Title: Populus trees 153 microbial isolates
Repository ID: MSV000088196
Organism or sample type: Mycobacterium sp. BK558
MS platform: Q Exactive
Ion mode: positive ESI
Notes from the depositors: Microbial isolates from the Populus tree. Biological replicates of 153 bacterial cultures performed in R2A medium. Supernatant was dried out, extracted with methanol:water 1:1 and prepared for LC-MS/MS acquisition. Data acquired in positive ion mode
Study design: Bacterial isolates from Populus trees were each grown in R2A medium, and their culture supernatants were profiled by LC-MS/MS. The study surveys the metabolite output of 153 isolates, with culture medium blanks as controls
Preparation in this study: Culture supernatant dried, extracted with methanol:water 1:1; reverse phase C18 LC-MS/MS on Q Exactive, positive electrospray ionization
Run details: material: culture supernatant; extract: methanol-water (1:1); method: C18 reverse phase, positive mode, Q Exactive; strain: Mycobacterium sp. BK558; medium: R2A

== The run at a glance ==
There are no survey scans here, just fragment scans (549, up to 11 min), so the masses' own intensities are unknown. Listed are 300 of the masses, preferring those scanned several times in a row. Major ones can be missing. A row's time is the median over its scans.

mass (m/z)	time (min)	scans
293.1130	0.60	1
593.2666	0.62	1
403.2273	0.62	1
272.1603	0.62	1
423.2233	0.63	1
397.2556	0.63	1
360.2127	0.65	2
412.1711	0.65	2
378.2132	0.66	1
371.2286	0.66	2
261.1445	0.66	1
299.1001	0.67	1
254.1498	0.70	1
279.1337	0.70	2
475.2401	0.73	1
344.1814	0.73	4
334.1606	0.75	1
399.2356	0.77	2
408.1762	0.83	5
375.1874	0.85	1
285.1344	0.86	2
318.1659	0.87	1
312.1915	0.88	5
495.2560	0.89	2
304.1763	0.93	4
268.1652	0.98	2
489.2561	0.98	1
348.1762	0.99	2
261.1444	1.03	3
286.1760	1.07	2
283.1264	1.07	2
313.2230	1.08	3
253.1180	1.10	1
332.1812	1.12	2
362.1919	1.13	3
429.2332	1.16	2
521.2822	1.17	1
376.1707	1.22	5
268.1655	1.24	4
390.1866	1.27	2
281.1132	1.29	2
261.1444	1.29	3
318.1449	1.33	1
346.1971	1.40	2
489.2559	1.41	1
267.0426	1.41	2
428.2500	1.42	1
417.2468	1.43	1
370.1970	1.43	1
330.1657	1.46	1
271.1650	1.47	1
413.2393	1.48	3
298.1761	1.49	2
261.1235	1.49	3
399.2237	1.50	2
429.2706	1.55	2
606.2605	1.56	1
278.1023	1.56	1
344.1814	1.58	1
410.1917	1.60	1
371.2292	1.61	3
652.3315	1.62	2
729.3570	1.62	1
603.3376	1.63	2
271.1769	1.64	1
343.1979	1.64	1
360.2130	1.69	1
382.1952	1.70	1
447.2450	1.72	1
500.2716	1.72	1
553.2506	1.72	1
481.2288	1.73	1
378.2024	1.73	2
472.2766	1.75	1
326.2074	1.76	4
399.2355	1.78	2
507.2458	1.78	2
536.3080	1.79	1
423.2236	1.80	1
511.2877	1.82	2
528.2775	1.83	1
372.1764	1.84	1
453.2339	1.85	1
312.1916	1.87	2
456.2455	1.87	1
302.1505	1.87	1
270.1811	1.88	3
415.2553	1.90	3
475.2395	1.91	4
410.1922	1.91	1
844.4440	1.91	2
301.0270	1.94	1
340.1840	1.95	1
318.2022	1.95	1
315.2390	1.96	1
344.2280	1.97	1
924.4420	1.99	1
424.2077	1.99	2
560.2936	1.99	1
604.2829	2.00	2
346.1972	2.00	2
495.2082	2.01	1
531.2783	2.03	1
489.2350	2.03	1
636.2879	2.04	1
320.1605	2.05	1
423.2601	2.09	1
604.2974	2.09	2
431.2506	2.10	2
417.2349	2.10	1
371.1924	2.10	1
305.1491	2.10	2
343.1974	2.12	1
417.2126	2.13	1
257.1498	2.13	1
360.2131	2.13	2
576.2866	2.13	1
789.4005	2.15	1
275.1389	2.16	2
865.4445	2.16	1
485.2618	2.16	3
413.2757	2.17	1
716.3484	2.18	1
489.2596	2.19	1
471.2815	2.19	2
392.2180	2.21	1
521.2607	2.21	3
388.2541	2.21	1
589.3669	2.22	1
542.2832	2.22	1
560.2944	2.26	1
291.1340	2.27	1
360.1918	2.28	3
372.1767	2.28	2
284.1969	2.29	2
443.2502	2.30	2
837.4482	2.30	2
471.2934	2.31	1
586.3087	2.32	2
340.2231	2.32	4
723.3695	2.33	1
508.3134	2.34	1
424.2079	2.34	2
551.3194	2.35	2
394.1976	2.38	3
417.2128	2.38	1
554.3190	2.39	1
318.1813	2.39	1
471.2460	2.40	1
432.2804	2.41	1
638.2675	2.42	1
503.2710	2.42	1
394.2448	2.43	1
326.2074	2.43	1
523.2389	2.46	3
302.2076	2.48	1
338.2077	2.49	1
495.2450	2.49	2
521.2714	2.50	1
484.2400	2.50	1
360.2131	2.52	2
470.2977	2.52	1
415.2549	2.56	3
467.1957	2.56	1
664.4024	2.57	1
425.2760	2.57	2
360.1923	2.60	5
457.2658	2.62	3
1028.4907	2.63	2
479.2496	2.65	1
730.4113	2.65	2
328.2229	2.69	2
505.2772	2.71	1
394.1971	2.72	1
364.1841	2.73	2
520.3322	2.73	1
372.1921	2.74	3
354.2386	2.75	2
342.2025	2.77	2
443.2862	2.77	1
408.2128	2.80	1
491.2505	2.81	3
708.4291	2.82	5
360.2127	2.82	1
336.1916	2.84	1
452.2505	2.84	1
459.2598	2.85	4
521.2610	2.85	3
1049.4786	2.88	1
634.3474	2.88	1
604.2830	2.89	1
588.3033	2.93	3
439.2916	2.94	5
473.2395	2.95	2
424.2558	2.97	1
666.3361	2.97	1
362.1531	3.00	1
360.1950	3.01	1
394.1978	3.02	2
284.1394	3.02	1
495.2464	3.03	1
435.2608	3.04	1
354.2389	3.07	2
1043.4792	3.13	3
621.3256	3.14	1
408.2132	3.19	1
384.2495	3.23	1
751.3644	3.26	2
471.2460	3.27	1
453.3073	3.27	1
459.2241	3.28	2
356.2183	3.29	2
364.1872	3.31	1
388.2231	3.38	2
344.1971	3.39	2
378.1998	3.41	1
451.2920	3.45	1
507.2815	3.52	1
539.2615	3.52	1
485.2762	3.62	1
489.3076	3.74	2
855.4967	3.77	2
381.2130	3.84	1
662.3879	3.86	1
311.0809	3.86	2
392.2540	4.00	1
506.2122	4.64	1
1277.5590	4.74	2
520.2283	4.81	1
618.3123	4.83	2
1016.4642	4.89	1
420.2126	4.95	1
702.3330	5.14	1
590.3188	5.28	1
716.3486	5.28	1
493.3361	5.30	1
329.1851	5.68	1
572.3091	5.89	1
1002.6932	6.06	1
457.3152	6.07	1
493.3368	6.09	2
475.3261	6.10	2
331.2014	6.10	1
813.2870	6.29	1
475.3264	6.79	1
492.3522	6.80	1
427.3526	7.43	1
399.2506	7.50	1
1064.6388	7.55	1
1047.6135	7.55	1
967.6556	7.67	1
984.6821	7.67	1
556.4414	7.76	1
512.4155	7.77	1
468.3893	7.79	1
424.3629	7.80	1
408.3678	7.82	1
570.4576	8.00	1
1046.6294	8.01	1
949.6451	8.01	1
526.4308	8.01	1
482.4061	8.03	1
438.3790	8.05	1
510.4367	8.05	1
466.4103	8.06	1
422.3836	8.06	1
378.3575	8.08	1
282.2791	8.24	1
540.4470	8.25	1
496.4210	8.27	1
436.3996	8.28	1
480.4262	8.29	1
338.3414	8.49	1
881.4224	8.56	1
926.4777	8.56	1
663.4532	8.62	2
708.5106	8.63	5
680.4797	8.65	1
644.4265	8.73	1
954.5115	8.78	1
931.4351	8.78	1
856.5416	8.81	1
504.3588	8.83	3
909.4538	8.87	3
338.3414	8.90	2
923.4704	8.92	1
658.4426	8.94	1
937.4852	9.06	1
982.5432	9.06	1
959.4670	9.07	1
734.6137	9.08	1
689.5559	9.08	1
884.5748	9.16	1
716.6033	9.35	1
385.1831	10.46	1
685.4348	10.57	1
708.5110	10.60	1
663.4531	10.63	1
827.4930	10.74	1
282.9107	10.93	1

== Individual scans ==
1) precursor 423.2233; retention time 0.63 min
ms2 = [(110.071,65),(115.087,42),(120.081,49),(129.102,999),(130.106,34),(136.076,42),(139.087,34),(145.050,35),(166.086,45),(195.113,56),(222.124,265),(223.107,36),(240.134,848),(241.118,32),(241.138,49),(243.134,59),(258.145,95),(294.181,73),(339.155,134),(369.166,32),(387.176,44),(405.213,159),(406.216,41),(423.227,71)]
[M+H]+ of C20H30N4O6; a weak lead is Glu-Lys-Phe, NCCCCC(NC(=O)C(N)CCC(=O)O)C(=O)NC(Cc1ccccc1)C(=O)O or something close to it. Estimated probability 0.68. Likely class: Polypeptides.
Peaks:
110.071: C5H8N3+
115.087: C5H11N2O+
120.081: C8H10N+
129.102: C6H13N2O+
136.076: C8H10NO+
166.086: C9H12NO2+
195.113: C10H15N2O2+
222.124: C11H16N3O2+
240.134: C11H18N3O3+
243.134: C11H19N2O4+
258.145: C11H20N3O4+
294.181: C15H24N3O3+
339.155: C16H23N2O6+ (loss of C4H8N2)
405.213: C20H29N4O5+ (loss of H2O)
423.227: C20H31N4O6+ (precursor)

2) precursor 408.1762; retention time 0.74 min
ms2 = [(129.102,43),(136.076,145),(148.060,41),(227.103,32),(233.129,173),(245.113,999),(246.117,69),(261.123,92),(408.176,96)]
Likely Tyr-Pro-Glu, NC(Cc1ccc(O)cc1)C(=O)N1CCCC1C(=O)NC(CCC(=O)O)C(=O)O or a close isomer (C19H25N3O7, [M+H]+). Estimated probability 0.76.
Peaks:
129.102: C6H13N2O+
136.076: C8H10NO+
148.060: C5H10NO4+
233.129: C13H17N2O2+
245.113: C10H17N2O5+
261.123: C14H17N2O3+
408.176: C19H26N3O7+ (precursor)

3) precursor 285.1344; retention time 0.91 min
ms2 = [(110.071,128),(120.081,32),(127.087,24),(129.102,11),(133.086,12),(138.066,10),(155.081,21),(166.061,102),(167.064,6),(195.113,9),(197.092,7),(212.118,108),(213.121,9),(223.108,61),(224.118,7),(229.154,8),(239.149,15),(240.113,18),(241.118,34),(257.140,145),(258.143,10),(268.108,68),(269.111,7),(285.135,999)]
[M+H]+ of C15H16N4O2; a weak lead is CYCLO(-HIS-PHE), O=C1NC(Cc2cnc[nH]2)C(=O)NC1Cc1ccccc1 or something close to it. Estimated probability 0.62. Likely class: Carboxylic acids and derivatives.
Peaks:
110.071: C5H8N3+
120.081: C8H10N+
127.087: C6H11N2O+
138.066: C6H8N3O+
155.081: C7H11N2O2+
166.061: C7H8N3O2+
212.118: C13H14N3+ (loss of C2H3NO2)
224.118: C14H14N3+ (loss of CH3NO2)
240.113: C14H14N3O+ (loss of CH3NO)
257.140: C14H17N4O+ (loss of CO)
268.108: C15H14N3O2+ (loss of NH3)
285.135: C15H17N4O2+ (precursor)

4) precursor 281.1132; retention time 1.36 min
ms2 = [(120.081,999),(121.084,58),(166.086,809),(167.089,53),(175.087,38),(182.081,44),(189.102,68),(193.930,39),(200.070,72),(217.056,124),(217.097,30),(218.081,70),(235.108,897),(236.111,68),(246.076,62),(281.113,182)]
Formula C13H16N2O5, ion [M+H]+. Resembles Asp-Phe (NC(CC(=O)O)C(=O)NC(Cc1ccccc1)C(=O)O) but not peak for peak; possibly an isomer. Belongs to Carboxylic acids and derivatives.
Peaks:
120.081: C8H10N+
166.086: C9H12NO2+
175.087: C10H11N2O+
189.102: C11H13N2O+ (loss of C2H4O4)
200.070: C12H10NO2+
217.097: C12H13N2O2+ (loss of CH2O2 + H2O)
218.081: C12H12NO3+ (loss of CH5NO2)
235.108: C12H15N2O3+ (loss of CH2O2)
246.076: C13H12NO4+ (loss of H2O + NH3)
281.113: C13H17N2O5+ (precursor)

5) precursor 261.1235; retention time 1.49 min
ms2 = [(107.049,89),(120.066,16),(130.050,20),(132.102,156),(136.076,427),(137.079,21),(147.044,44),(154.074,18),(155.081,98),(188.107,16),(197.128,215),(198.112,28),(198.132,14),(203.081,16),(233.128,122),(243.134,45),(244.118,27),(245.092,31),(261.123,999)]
[M+H]+ of C14H16N2O3: cyclo(tyrosyl-prolyl), O=C1NC(Cc2ccc(O)cc2)C(=O)N2CCCC12, or an isomer much like it. Estimated probability 0.94. Likely class: Carboxylic acids and derivatives.
Peaks:
107.049: C7H7O+
130.050: C5H8NO3+
136.076: C8H10NO+
147.044: C9H7O2+
155.081: C7H11N2O2+
233.128: C13H17N2O2+ (loss of CO)
245.092: C13H13N2O3+ (loss of CH4)
261.123: C14H17N2O3+ (precursor)
Chance of each structure for C14H16N2O3 [M+H]+:
cyclo(tyrosyl-prolyl), O=C1NC(Cc2ccc(O)cc2)C(=O)N2CCCC12, p=0.25
something else, p=0.75

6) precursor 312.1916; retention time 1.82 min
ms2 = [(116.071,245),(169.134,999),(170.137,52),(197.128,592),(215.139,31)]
[M+H]+ of C15H25N3O4; a weak lead is Pro-Val-Pro, CC(C)C(NC(=O)C1CCCN1)C(=O)N1CCCC1C(=O)O or something close to it. Estimated probability 0.52. Likely class: Carboxylic acids and derivatives.
Peaks:
116.071: C5H10NO2+
169.134: C9H17N2O+
197.128: C10H17N2O2+
Chance of each structure for C15H25N3O4 [M+H]+:
Pro-Val-Pro, CC(C)C(NC(=O)C1CCCN1)C(=O)N1CCCC1C(=O)O, p=0.30
Val-pro-pro, CC(C)C(N)C(=O)N1CCCC1C(=O)N1CCCC1C(=O)O, p=0.11
something else, p=0.59

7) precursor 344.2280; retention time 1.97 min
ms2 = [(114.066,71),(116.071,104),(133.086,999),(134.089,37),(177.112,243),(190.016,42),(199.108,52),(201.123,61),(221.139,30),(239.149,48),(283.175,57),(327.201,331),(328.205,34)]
[M+NH4]+ of C14H30O8, probably heptaethylene glycol, OCCOCCOCCOCCOCCOCCOCCO. Estimated probability 0.80. Likely class: Organooxygen compounds.
Peaks:
133.086: C6H13O3+ (piece *CCOCCOCCO)
177.112: C8H17O4+ (piece *CCOCCOCCOCCO)
239.149: C10H23O6+ (piece *OCCOCCOCCOCCOCCO)
283.175: C12H27O7+ (piece *OCCOCCOCCOCCOCCOCCO)
327.201: C14H31O8+ (loss of NH3)
Chance of each structure for C14H30O8 [M+NH4]+:
heptaethylene glycol, OCCOCCOCCOCCOCCOCCOCCO, p=0.80
something else, p=0.20

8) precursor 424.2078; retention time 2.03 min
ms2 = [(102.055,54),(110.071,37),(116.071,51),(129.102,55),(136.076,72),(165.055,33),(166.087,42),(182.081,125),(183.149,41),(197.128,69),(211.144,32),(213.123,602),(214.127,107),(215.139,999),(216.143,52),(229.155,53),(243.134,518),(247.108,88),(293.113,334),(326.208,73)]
[M+H]+ of C20H29N3O7; a weak lead is Ile-Tyr-Glu, CCC(C)C(N)C(=O)NC(Cc1ccc(O)cc1)C(=O)NC(CCC(=O)O)C(=O)O or something close to it. Estimated probability 0.52.
Peaks:
102.055: C4H8NO2+
116.071: C5H10NO2+
129.102: C6H13N2O+
136.076: C8H10NO+
166.087: C9H12NO2+
182.081: C9H12NO3+
183.149: C10H19N2O+
197.128: C10H17N2O2+
213.123: C10H17N2O3+
215.139: C10H19N2O3+
229.155: C11H21N2O3+
243.134: C11H19N2O4+
247.108: C13H15N2O3+
293.113: C14H17N2O5+
326.208: C16H28N3O4+ (loss of C4H2O3)

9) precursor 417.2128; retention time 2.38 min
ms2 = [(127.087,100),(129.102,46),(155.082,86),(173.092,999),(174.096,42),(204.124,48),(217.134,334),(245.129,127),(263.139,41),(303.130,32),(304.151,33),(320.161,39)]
[M+H]+ of C21H28N4O5; a weak lead is O=C(O)CNC(=O)C1CCCN1C(=O)C(Cc1ccccc1)NC(=O)C1CCCN1 or something close to it. Estimated probability 0.52.
Peaks:
127.087: C6H11N2O+
129.102: C6H13N2O+
155.082: C7H11N2O2+
173.092: C7H13N2O3+
217.134: C13H17N2O+
245.129: C14H17N2O2+
263.139: C14H19N2O3+

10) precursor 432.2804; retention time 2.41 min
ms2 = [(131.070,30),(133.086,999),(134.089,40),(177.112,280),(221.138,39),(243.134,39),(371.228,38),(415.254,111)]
Best structure, with high confidence: Nonaethylene glycol, OCCOCCOCCOCCOCCOCCOCCOCCOCCO (C18H38O10, [M+NH4]+). Estimated probability 0.91. Likely class: Organooxygen compounds.
Peaks:
133.086: C6H13O3+ (piece *CCOCCOCCO)
177.112: C8H17O4+ (piece *CCOCCOCCOCCO)
415.254: C18H39O10+ (loss of NH3)
Chance of each structure for C18H38O10 [M+NH4]+:
Nonaethylene glycol, OCCOCCOCCOCCOCCOCCOCCOCCOCCO, p=0.91
something else, p=0.09

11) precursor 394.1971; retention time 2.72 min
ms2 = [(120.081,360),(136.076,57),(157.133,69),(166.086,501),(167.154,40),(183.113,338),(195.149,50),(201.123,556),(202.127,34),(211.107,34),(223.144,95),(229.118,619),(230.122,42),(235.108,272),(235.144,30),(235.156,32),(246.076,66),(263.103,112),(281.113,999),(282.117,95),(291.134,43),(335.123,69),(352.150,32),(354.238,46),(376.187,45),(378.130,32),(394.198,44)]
[M+H]+ of C19H27N3O6; a weak lead is Leu-Asp-Phe, CC(C)CC(N)C(=O)NC(CC(=O)O)C(=O)NC(Cc1ccccc1)C(=O)O or something close to it. Estimated probability 0.51.
Peaks:
120.081: C8H10N+
136.076: C8H10NO+
157.133: C8H17N2O+
166.086: C9H12NO2+
183.113: C9H15N2O2+
195.149: C11H19N2O+
201.123: C9H17N2O3+
223.144: C12H19N2O2+
229.118: C10H17N2O4+
235.108: C12H15N2O3+
246.076: C13H12NO4+
263.103: C13H15N2O4+
281.113: C13H17N2O5+
291.134: C15H19N2O4+
335.123: C16H19N2O6+ (loss of C3H9N)
376.187: C19H26N3O5+ (loss of H2O)
394.198: C19H28N3O6+ (precursor)

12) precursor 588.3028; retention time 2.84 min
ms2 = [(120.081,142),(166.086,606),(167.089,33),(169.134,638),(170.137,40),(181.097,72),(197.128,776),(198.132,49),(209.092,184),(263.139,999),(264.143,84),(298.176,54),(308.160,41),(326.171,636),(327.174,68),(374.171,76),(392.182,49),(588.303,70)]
Likely CC(C)C(NC(=O)C1CCCN1)C(=O)NC(CCC(=O)O)C(=O)N1CCCC1C(=O)NC(Cc1ccccc1)C(=O)O or a close isomer (C29H41N5O8, [M+H]+). Estimated probability 0.80. Likely class: Polypeptides.
Peaks:
120.081: C8H10N+
166.086: C9H12NO2+
169.134: C9H17N2O+
181.097: C9H13N2O2+
197.128: C10H17N2O2+
209.092: C10H13N2O3+
263.139: C14H19N2O3+
298.176: C14H24N3O4+
308.160: C15H22N3O4+
326.171: C15H24N3O5+
374.171: C19H24N3O5+
392.182: C19H26N3O6+
588.303: C29H42N5O8+ (precursor)

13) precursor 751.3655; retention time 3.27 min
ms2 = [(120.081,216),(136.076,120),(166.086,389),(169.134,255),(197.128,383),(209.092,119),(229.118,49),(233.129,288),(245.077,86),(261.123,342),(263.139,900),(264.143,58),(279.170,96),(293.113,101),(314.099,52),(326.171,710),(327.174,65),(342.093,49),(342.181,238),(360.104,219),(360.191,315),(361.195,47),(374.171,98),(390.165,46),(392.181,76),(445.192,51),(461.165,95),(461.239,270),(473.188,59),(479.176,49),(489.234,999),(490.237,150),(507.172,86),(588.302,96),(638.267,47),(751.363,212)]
Likely CC(C)C(NC(=O)C1CCCN1C(=O)C(N)Cc1ccc(O)cc1)C(=O)NC(CCC(=O)O)C(=O)N1CCCC1C(=O)NC(Cc1ccccc1)C(=O)O or a close isomer (C38H50N6O10, [M+H]+). Estimated probability 0.77. Likely class: Carboxylic acids and derivatives.
Peaks:
120.081: C8H10N+
136.076: C8H10NO+
166.086: C9H12NO2+
169.134: C9H17N2O+
197.128: C10H17N2O2+
209.092: C10H13N2O3+
229.118: C10H17N2O4+
233.129: C13H17N2O2+
245.077: C9H13N2O6+
261.123: C14H17N2O3+
263.139: C14H19N2O3+
293.113: C14H17N2O5+
314.099: C12H16N3O7+
326.171: C15H24N3O5+
342.093: C13H16N3O8+
342.181: C19H24N3O3+
360.104: C13H18N3O9+
360.191: C19H26N3O4+
374.171: C19H24N3O5+
445.192: C18H29N4O9+
473.188: C19H29N4O10+
479.176: C21H27N4O9+
489.234: C24H33N4O7+
507.172: C22H27N4O10+
588.302: C29H42N5O8+
751.363: C38H51N6O10+ (precursor)

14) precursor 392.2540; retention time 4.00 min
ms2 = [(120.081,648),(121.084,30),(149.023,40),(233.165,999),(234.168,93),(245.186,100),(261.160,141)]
[M+H]+ of C21H33N3O4; a weak lead is Phe-Leu-Leu, CC(C)CC(NC(=O)C(CC(C)C)NC(=O)C(N)Cc1ccccc1)C(=O)O or something close to it. Estimated probability 0.53.
Peaks:
120.081: C8H10N+
149.023: C8H5O3+
233.165: C14H21N2O+
245.186: C12H25N2O3+
261.160: C15H21N2O2+
Chance of each structure for C21H33N3O4 [M+H]+:
Phe-Leu-Leu, CC(C)CC(NC(=O)C(CC(C)C)NC(=O)C(N)Cc1ccccc1)C(=O)O, p=0.34
Phe-Leu-Ile, CCC(C)C(NC(=O)C(CC(C)C)NC(=O)C(N)Cc1ccccc1)C(=O)O, p=0.14
Phe-Ile-Leu, CCC(C)C(NC(=O)C(N)Cc1ccccc1)C(=O)NC(CC(C)C)C(=O)O, p=0.08
Phe-Ile-Ile, CCC(C)C(NC(=O)C(NC(=O)C(N)Cc1ccccc1)C(C)CC)C(=O)O, p=0.05
something else, p=0.39

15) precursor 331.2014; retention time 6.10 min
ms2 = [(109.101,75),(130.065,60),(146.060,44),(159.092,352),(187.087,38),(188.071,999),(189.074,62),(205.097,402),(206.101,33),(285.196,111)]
Neutral formula C19H26N2O3 ([M+H]+); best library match Trp-C8:0, SMILES CCCCCCCC(=O)NC(Cc1c[nH]c2ccccc12)C(=O)O. No standard was run, so an isomer is possible.
Peaks:
109.101: C8H13+
130.065: C9H8N+ indolylmethyl (quinolinium)
146.060: C9H8NO+
159.092: C10H11N2+ tryptophan immonium
187.087: C11H11N2O+
188.071: C11H10NO2+ (piece *C(Cc1c[nH]c2ccccc12)C(=O)O)
205.097: C11H13N2O2+ (piece *NC(Cc1c[nH]c2ccccc12)C(=O)O)
285.196: C18H25N2O+ (loss of CH2O2)

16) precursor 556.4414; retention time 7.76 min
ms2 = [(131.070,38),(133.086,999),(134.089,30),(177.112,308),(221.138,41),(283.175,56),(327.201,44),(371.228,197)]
[M+NH4]+ of C28H58O9; a weak lead is Octaethylene glycol monododecyl ether, CCCCCCCCCCCCOCCOCCOCCOCCOCCOCCOCCOCCO or something close to it. Estimated probability 0.68. Likely class: Organooxygen compounds.
Peaks:
133.086: C6H13O3+
177.112: C8H17O4+
221.138: C10H21O5+
283.175: C12H27O7+
327.201: C14H31O8+
371.228: C16H35O9+

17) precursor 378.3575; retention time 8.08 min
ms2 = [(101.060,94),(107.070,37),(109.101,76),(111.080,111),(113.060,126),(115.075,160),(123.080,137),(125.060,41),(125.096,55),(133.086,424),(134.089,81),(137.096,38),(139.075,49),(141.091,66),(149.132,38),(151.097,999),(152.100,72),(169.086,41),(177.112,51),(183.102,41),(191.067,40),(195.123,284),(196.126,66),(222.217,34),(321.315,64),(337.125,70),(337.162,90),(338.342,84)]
[M+NH4]+ of C21H44O4; a weak lead is 2-[2-(2-pentadecoxyethoxy)ethoxy]ethanol, CCCCCCCCCCCCCCCOCCOCCOCCO or something close to it. Estimated probability 0.54.
Peaks:
101.060: C5H9O2+
109.101: C8H13+
111.080: C7H11O+
113.060: C6H9O2+
115.075: C6H11O2+
123.080: C8H11O+
125.096: C8H13O+
141.091: C8H13O2+
151.097: C6H15O4+

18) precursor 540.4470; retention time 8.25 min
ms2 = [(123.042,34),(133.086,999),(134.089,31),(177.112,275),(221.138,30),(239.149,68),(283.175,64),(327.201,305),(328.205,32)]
[M+NH4]+ of C28H58O8; a weak lead is CCCCCCCCCCCCCCOCCOCCOCCOCCOCCOCCOCCO or something close to it. Estimated probability 0.51. Likely class: Organooxygen compounds.
Peaks:
239.149: C10H23O6+
283.175: C12H27O7+
327.201: C14H31O8+

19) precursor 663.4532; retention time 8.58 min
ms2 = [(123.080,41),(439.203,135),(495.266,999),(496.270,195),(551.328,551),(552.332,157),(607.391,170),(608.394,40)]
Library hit: Tris(2,4-di-tert-butylphenyl)phosphate; C42H63O4P; [M+H]+; CC(C)(C)c1ccc(OP(=O)(Oc2ccc(C(C)(C)C)cc2C(C)(C)C)Oc2ccc(C(C)(C)C)cc2C(C)(C)C)c(C(C)(C)C)c1. No standard was run, so an isomer is possible.
Peaks:
439.203: C26H32O4P+
495.266: C30H40O4P+
551.328: C34H48O4P+
607.391: C38H56O4P+ (loss of C4H8)

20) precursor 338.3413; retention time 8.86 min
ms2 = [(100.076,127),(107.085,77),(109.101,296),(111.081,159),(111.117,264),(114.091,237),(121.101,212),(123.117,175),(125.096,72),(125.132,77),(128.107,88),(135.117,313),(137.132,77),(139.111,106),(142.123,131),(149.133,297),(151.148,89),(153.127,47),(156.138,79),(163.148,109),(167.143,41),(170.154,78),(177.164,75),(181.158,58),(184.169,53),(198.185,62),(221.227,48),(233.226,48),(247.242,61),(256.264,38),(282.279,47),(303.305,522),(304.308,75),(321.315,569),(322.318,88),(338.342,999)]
Tentative: FA 22:1 amide (C22H43NO, [M+H]+). (fatty acid amide).
Peaks:
109.101: C8H13+
111.117: C8H15+
114.091: C6H12NO+
121.101: C9H13+
123.117: C9H15+
125.132: C9H17+
128.107: C7H14NO+
135.117: C10H15+
137.132: C10H17+
139.111: C9H15O+
142.123: C8H16NO+
149.133: C11H17+
151.148: C11H19+
153.127: C10H17O+
156.138: C9H18NO+
163.148: C12H19+
167.143: C11H19O+
170.154: C10H20NO+
177.164: C13H21+
181.158: C12H21O+
184.169: C11H22NO+
198.185: C12H24NO+
282.279: C18H36NO+ (loss of C4H8)
303.305: C22H39+ (loss of H2O + NH3)
321.315: C22H41O+ (loss of NH3)
338.342: C22H44NO+ (precursor)

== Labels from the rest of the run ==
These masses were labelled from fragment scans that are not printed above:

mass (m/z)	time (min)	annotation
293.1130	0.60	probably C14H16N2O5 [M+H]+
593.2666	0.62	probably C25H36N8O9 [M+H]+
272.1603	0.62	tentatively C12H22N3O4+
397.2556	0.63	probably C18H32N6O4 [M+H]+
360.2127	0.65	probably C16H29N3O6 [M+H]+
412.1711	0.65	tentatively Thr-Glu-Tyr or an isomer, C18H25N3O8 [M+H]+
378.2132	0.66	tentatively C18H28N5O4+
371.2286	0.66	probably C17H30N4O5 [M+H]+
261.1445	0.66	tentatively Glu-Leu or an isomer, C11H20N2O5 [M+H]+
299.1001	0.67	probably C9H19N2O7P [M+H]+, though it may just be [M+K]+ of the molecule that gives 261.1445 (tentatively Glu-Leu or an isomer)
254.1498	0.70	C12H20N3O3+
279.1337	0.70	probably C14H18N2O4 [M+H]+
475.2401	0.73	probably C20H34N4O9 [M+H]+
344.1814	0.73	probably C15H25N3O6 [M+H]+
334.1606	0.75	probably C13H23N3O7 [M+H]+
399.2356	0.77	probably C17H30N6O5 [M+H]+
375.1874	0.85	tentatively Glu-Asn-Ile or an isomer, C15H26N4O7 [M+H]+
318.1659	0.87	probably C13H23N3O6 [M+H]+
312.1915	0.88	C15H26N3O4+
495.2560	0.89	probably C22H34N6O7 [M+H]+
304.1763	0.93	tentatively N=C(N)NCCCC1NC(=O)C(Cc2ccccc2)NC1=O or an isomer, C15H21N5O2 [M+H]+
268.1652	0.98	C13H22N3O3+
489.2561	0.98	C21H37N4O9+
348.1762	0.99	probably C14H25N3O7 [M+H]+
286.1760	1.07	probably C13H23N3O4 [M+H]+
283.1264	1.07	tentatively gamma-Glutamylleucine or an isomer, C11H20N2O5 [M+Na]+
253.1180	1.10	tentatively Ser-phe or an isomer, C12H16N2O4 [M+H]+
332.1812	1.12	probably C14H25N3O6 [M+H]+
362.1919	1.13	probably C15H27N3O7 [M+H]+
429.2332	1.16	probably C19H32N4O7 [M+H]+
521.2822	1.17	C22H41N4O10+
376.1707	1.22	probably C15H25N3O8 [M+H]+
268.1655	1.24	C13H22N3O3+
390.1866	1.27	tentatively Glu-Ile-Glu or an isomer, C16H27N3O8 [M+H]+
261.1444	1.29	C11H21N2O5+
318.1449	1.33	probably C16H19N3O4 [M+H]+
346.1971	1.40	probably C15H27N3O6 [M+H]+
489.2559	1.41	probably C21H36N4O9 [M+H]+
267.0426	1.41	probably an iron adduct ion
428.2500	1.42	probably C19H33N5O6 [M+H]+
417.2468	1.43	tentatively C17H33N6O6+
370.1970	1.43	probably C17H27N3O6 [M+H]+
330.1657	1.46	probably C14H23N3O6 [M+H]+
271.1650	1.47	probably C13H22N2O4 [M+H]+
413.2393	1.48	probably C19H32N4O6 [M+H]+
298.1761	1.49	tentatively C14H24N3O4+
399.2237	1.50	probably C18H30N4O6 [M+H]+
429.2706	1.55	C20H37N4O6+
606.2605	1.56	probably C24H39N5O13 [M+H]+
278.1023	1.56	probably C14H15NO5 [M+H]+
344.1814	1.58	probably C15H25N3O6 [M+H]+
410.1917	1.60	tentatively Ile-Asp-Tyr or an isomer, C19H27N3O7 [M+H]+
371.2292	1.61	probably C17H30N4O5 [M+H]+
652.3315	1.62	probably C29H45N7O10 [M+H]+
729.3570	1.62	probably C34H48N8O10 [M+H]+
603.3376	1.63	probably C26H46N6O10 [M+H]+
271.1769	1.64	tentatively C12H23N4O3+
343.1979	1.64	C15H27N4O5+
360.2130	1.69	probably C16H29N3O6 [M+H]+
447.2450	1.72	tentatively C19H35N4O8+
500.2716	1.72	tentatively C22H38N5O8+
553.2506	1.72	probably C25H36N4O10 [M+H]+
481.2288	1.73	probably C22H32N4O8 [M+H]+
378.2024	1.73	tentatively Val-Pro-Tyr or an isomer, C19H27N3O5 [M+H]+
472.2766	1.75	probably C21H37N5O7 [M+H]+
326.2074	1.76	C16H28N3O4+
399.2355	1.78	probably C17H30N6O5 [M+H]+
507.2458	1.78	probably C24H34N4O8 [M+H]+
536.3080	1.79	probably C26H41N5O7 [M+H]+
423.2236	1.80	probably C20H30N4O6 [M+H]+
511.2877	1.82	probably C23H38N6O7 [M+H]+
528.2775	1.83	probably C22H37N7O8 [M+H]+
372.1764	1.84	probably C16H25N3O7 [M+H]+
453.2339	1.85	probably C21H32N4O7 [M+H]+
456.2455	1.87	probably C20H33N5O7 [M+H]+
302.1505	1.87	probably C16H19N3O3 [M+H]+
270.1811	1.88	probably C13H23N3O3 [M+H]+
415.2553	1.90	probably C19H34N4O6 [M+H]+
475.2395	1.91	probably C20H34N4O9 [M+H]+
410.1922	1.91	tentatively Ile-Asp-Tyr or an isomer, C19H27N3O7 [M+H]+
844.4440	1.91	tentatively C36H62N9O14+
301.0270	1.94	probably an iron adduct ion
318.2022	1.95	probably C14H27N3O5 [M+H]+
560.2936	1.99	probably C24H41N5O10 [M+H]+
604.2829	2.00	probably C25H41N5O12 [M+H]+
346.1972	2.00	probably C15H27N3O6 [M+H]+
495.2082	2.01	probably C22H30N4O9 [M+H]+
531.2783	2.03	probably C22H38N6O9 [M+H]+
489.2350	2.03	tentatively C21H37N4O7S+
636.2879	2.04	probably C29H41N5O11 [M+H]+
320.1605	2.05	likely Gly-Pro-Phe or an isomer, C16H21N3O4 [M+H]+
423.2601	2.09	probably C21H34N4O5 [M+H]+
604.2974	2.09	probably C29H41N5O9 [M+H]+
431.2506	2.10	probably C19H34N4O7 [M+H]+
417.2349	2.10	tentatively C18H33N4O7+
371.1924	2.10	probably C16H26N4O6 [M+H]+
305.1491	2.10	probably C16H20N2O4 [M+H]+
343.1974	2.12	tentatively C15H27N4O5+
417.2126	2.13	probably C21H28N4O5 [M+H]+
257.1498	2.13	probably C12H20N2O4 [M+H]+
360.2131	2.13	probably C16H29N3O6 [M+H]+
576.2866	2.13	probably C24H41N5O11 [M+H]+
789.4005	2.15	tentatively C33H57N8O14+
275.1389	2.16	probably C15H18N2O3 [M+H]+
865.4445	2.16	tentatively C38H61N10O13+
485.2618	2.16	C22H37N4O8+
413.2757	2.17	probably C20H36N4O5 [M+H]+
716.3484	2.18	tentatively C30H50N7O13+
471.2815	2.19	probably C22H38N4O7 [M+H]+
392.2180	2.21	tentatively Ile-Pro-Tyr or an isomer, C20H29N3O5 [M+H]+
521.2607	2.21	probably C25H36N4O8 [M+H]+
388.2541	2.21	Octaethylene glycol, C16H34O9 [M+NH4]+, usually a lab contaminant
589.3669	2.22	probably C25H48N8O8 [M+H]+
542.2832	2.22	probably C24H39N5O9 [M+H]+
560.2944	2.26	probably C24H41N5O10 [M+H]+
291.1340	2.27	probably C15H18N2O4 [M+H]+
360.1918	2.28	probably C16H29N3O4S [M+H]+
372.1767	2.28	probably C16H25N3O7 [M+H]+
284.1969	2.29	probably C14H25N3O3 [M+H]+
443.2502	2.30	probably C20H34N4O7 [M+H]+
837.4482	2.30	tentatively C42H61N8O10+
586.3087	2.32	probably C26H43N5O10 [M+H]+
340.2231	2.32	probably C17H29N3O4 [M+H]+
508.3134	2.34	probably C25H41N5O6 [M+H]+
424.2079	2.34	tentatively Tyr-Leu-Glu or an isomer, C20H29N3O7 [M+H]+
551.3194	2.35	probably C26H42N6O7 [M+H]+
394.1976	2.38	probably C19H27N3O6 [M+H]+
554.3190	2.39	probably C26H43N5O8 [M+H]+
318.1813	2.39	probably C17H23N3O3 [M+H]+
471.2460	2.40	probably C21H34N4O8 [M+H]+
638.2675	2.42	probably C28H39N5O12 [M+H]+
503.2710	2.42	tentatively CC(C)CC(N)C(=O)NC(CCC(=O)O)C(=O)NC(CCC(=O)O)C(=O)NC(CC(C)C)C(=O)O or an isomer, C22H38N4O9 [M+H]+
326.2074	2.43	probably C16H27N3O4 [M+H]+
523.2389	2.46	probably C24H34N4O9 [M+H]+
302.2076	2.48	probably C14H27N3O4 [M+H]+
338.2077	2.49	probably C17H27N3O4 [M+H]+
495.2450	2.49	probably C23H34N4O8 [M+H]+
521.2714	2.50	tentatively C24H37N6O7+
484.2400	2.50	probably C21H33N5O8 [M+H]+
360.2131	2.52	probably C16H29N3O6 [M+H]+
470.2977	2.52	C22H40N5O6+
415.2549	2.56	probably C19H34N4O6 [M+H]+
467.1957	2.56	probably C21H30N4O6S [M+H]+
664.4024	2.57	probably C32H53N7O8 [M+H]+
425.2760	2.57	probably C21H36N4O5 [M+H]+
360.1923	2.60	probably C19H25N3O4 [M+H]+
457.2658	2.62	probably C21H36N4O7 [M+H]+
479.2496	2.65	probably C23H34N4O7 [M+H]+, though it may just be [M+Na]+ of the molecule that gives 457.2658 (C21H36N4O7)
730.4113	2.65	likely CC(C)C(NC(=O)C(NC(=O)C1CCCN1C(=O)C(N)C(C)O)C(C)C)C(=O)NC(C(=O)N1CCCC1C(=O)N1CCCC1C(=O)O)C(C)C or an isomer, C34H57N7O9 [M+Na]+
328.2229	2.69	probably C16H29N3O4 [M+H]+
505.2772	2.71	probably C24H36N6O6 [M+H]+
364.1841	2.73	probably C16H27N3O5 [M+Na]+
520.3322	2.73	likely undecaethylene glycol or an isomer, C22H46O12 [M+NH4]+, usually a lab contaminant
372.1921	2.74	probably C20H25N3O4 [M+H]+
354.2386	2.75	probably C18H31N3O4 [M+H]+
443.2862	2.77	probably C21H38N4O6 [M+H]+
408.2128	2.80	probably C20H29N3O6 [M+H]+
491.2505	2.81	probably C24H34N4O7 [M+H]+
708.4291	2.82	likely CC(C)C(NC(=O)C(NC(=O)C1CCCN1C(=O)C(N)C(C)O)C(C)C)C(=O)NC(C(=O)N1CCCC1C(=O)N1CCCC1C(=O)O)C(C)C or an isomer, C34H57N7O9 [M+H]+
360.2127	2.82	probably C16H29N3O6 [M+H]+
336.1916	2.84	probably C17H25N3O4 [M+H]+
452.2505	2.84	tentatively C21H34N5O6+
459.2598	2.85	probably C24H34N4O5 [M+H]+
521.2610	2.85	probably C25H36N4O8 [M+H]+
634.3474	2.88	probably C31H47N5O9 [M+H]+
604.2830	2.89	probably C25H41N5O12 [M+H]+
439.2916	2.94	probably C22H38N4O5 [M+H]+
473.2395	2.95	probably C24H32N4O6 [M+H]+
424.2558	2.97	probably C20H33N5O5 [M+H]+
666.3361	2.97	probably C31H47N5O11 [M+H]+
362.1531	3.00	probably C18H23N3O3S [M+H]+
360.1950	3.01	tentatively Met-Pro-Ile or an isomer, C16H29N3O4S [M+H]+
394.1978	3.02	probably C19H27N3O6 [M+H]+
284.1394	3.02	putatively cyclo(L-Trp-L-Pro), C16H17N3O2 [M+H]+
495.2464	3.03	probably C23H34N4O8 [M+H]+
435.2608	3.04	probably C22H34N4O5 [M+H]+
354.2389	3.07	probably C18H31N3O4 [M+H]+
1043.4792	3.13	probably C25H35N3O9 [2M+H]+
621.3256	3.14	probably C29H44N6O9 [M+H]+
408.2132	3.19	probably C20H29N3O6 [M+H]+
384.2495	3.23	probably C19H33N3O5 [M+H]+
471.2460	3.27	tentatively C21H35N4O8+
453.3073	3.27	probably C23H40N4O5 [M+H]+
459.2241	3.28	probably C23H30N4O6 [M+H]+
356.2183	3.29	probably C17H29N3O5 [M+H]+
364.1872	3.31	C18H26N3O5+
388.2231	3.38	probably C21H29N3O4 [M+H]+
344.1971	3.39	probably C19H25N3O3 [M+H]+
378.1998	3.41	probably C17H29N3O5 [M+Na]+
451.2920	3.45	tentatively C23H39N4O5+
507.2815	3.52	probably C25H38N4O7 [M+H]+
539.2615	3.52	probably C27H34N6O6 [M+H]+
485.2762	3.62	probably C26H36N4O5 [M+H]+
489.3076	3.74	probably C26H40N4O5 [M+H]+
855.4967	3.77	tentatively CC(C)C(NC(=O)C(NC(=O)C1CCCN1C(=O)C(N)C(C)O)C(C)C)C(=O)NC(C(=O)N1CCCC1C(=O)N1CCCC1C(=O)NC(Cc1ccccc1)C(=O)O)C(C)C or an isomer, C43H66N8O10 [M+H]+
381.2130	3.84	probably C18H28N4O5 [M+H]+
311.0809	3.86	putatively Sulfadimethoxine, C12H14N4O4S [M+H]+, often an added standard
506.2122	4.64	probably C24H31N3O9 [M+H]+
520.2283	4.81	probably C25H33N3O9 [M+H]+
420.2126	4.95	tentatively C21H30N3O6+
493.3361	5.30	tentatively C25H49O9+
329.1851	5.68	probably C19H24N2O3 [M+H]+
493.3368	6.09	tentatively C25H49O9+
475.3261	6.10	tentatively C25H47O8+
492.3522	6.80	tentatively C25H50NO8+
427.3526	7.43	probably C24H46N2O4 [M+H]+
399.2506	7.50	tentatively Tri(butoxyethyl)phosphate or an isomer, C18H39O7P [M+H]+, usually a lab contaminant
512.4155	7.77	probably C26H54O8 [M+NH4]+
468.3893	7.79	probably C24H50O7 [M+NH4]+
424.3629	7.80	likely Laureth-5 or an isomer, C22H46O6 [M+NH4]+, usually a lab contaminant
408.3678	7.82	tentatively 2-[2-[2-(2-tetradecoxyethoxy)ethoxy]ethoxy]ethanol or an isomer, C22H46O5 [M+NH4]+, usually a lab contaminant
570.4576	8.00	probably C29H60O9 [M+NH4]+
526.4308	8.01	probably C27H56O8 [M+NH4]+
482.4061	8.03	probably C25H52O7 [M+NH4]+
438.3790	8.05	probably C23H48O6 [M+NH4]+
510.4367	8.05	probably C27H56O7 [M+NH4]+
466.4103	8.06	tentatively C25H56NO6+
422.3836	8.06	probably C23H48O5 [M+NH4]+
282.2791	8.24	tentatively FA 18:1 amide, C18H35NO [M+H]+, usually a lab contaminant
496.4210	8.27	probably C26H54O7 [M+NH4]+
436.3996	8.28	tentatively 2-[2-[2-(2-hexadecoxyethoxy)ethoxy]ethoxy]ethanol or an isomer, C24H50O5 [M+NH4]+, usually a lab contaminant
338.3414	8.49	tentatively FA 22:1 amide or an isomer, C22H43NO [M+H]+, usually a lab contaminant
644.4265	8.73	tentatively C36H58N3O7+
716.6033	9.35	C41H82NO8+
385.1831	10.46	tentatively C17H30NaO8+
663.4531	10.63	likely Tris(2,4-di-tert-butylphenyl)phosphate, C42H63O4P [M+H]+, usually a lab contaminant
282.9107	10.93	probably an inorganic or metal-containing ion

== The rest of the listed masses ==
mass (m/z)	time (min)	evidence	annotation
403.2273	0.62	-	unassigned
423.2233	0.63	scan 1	tentatively Glu-Lys-Phe or an isomer, C20H30N4O6 [M+H]+
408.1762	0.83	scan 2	likely Tyr-Pro-Glu or an isomer, C19H25N3O7 [M+H]+
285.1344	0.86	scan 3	tentatively CYCLO(-HIS-PHE) or an isomer, C15H16N4O2 [M+H]+
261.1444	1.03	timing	probably [M+H]+ of the molecule that gives 283.1264 (tentatively gamma-Glutamylleucine or an isomer)
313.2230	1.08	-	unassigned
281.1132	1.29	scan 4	tentatively Asp-Phe or an isomer, C13H16N2O5 [M+H]+
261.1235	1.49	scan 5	cyclo(tyrosyl-prolyl) or an isomer, C14H16N2O3 [M+H]+
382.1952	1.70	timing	probably [M+Na]+ of the molecule that gives 360.2130 (C16H29N3O6)
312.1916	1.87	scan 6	tentatively Pro-Val-Pro or an isomer, C15H25N3O4 [M+H]+
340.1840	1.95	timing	probably [M+Na]+ of the molecule that gives 318.2022 (C14H27N3O5)
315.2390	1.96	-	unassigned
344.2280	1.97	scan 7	likely heptaethylene glycol, C14H30O8 [M+NH4]+, usually a lab contaminant
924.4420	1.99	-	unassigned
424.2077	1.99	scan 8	tentatively Ile-Tyr-Glu or an isomer, C20H29N3O7 [M+H]+
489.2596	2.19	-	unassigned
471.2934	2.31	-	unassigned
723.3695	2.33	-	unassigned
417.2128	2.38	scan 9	tentatively O=C(O)CNC(=O)C1CCCN1C(=O)C(Cc1ccccc1)NC(=O)C1CCCN1 or an isomer, C21H28N4O5 [M+H]+
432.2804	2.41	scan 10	Nonaethylene glycol, C18H38O10 [M+NH4]+, usually a lab contaminant
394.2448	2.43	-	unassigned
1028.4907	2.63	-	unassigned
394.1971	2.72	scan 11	tentatively Leu-Asp-Phe or an isomer, C19H27N3O6 [M+H]+
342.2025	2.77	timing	probably [M+H]+ of the molecule that gives 364.1841 (C16H27N3O5)
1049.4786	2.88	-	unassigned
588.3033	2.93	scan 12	likely CC(C)C(NC(=O)C1CCCN1)C(=O)NC(CCC(=O)O)C(=O)N1CCCC1C(=O)NC(Cc1ccccc1)C(=O)O or an isomer, C29H41N5O8 [M+H]+
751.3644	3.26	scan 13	likely CC(C)C(NC(=O)C1CCCN1C(=O)C(N)Cc1ccc(O)cc1)C(=O)NC(CCC(=O)O)C(=O)N1CCCC1C(=O)NC(Cc1ccccc1)C(=O)O or an isomer, C38H50N6O10 [M+H]+
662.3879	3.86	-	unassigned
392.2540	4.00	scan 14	tentatively Phe-Leu-Leu or an isomer, C21H33N3O4 [M+H]+
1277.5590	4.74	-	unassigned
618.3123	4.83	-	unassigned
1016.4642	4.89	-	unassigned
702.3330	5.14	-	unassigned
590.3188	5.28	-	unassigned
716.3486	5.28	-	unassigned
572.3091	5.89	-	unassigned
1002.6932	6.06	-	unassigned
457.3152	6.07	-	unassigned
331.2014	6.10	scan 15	putatively Trp-C8:0, C19H26N2O3 [M+H]+
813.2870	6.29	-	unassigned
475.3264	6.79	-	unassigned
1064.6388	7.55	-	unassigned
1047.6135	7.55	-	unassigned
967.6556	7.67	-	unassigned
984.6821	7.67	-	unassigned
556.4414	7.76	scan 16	tentatively Octaethylene glycol monododecyl ether or an isomer, C28H58O9 [M+NH4]+, usually a lab contaminant
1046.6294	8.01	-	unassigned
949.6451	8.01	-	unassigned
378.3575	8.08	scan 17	tentatively 2-[2-(2-pentadecoxyethoxy)ethoxy]ethanol or an isomer, C21H44O4 [M+NH4]+, usually a lab contaminant
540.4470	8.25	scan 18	tentatively CCCCCCCCCCCCCCOCCOCCOCCOCCOCCOCCOCCO or an isomer, C28H58O8 [M+NH4]+, usually a lab contaminant
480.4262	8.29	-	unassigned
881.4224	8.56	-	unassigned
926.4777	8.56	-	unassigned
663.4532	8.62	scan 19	putatively Tris(2,4-di-tert-butylphenyl)phosphate, C42H63O4P [M+H]+, usually a lab contaminant
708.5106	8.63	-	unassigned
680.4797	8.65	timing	probably [M+NH4]+ of the molecule that gives 663.4532 (putatively Tris(2,4-di-tert-butylphenyl)phosphate), usually a lab contaminant
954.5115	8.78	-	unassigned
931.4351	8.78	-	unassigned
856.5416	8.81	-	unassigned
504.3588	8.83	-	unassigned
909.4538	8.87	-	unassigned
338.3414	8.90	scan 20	tentatively FA 22:1 amide or an isomer, C22H43NO [M+H]+, usually a lab contaminant
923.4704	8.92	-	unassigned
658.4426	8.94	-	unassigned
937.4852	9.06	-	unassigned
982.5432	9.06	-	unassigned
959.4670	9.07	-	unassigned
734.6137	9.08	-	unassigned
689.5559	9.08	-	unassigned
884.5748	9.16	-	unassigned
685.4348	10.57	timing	probably [M+Na]+ of the molecule that gives 663.4531 (likely Tris(2,4-di-tert-butylphenyl)phosphate), usually a lab contaminant
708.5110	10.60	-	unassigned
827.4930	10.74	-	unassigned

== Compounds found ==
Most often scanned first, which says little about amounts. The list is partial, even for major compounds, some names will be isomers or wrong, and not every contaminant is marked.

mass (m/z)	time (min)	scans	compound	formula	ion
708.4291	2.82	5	likely CC(C)C(NC(=O)C(NC(=O)C1CCCN1C(=O)C(N)C(C)O)C(C)C)C(=O)NC(C(=O)N1CCCC1C(=O)N1CCCC1C(=O)O)C(C)C or an isomer	C34H57N7O9	[M+H]+
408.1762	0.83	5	likely Tyr-Pro-Glu or an isomer	C19H25N3O7	[M+H]+
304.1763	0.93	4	tentatively N=C(N)NCCCC1NC(=O)C(Cc2ccccc2)NC1=O or an isomer	C15H21N5O2	[M+H]+
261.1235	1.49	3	cyclo(tyrosyl-prolyl) or an isomer	C14H16N2O3	[M+H]+
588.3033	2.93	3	likely CC(C)C(NC(=O)C1CCCN1)C(=O)NC(CCC(=O)O)C(=O)N1CCCC1C(=O)NC(Cc1ccccc1)C(=O)O or an isomer	C29H41N5O8	[M+H]+
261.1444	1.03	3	tentatively gamma-Glutamylleucine or an isomer	C11H20N2O5	probably [M+H]+
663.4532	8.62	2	putatively Tris(2,4-di-tert-butylphenyl)phosphate, usually a lab contaminant	C42H63O4P	[M+H]+
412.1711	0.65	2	tentatively Thr-Glu-Tyr or an isomer	C18H25N3O8	[M+H]+
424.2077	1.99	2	tentatively Ile-Tyr-Glu or an isomer	C20H29N3O7	[M+H]+
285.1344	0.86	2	tentatively CYCLO(-HIS-PHE) or an isomer	C15H16N4O2	[M+H]+
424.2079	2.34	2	tentatively Tyr-Leu-Glu or an isomer	C20H29N3O7	[M+H]+
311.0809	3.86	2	putatively Sulfadimethoxine, often an added standard	C12H14N4O4S	[M+H]+
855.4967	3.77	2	tentatively CC(C)C(NC(=O)C(NC(=O)C1CCCN1C(=O)C(N)C(C)O)C(C)C)C(=O)NC(C(=O)N1CCCC1C(=O)N1CCCC1C(=O)NC(Cc1ccccc1)C(=O)O)C(C)C or an isomer	C43H66N8O10	[M+H]+
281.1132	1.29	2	tentatively Asp-Phe or an isomer	C13H16N2O5	[M+H]+
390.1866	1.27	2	tentatively Glu-Ile-Glu or an isomer	C16H27N3O8	[M+H]+
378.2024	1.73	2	tentatively Val-Pro-Tyr or an isomer	C19H27N3O5	[M+H]+
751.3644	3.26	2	likely CC(C)C(NC(=O)C1CCCN1C(=O)C(N)Cc1ccc(O)cc1)C(=O)NC(CCC(=O)O)C(=O)N1CCCC1C(=O)NC(Cc1ccccc1)C(=O)O or an isomer	C38H50N6O10	[M+H]+
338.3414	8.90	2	tentatively FA 22:1 amide or an isomer, usually a lab contaminant	C22H43NO	[M+H]+
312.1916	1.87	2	tentatively Pro-Val-Pro or an isomer	C15H25N3O4	[M+H]+
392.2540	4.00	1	tentatively Phe-Leu-Leu or an isomer	C21H33N3O4	[M+H]+
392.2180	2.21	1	tentatively Ile-Pro-Tyr or an isomer	C20H29N3O5	[M+H]+
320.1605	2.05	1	likely Gly-Pro-Phe or an isomer	C16H21N3O4	[M+H]+
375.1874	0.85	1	tentatively Glu-Asn-Ile or an isomer	C15H26N4O7	[M+H]+
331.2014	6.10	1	putatively Trp-C8:0	C19H26N2O3	[M+H]+
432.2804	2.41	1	Nonaethylene glycol, usually a lab contaminant	C18H38O10	[M+NH4]+
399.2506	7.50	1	tentatively Tri(butoxyethyl)phosphate or an isomer, usually a lab contaminant	C18H39O7P	[M+H]+
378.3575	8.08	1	tentatively 2-[2-(2-pentadecoxyethoxy)ethoxy]ethanol or an isomer, usually a lab contaminant	C21H44O4	[M+NH4]+
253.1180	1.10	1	tentatively Ser-phe or an isomer	C12H16N2O4	[M+H]+
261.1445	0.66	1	tentatively Glu-Leu or an isomer	C11H20N2O5	[M+H]+
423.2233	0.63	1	tentatively Glu-Lys-Phe or an isomer	C20H30N4O6	[M+H]+
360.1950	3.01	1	tentatively Met-Pro-Ile or an isomer	C16H29N3O4S	[M+H]+
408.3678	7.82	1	tentatively 2-[2-[2-(2-tetradecoxyethoxy)ethoxy]ethoxy]ethanol or an isomer, usually a lab contaminant	C22H46O5	[M+NH4]+
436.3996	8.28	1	tentatively 2-[2-[2-(2-hexadecoxyethoxy)ethoxy]ethoxy]ethanol or an isomer, usually a lab contaminant	C24H50O5	[M+NH4]+
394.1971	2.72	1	tentatively Leu-Asp-Phe or an isomer	C19H27N3O6	[M+H]+
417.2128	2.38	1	tentatively O=C(O)CNC(=O)C1CCCN1C(=O)C(Cc1ccccc1)NC(=O)C1CCCN1 or an isomer	C21H28N4O5	[M+H]+
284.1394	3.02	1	putatively cyclo(L-Trp-L-Pro)	C16H17N3O2	[M+H]+
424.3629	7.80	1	likely Laureth-5 or an isomer, usually a lab contaminant	C22H46O6	[M+NH4]+
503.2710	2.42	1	tentatively CC(C)CC(N)C(=O)NC(CCC(=O)O)C(=O)NC(CCC(=O)O)C(=O)NC(CC(C)C)C(=O)O or an isomer	C22H38N4O9	[M+H]+
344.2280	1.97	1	likely heptaethylene glycol, usually a lab contaminant	C14H30O8	[M+NH4]+
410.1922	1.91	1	tentatively Ile-Asp-Tyr or an isomer	C19H27N3O7	[M+H]+
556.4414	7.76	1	tentatively Octaethylene glycol monododecyl ether or an isomer, usually a lab contaminant	C28H58O9	[M+NH4]+
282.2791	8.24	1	tentatively FA 18:1 amide, usually a lab contaminant	C18H35NO	[M+H]+
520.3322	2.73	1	likely undecaethylene glycol or an isomer, usually a lab contaminant	C22H46O12	[M+NH4]+
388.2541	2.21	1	Octaethylene glycol, usually a lab contaminant	C16H34O9	[M+NH4]+
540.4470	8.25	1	tentatively CCCCCCCCCCCCCCOCCOCCOCCOCCOCCOCCOCCO or an isomer, usually a lab contaminant	C28H58O8	[M+NH4]+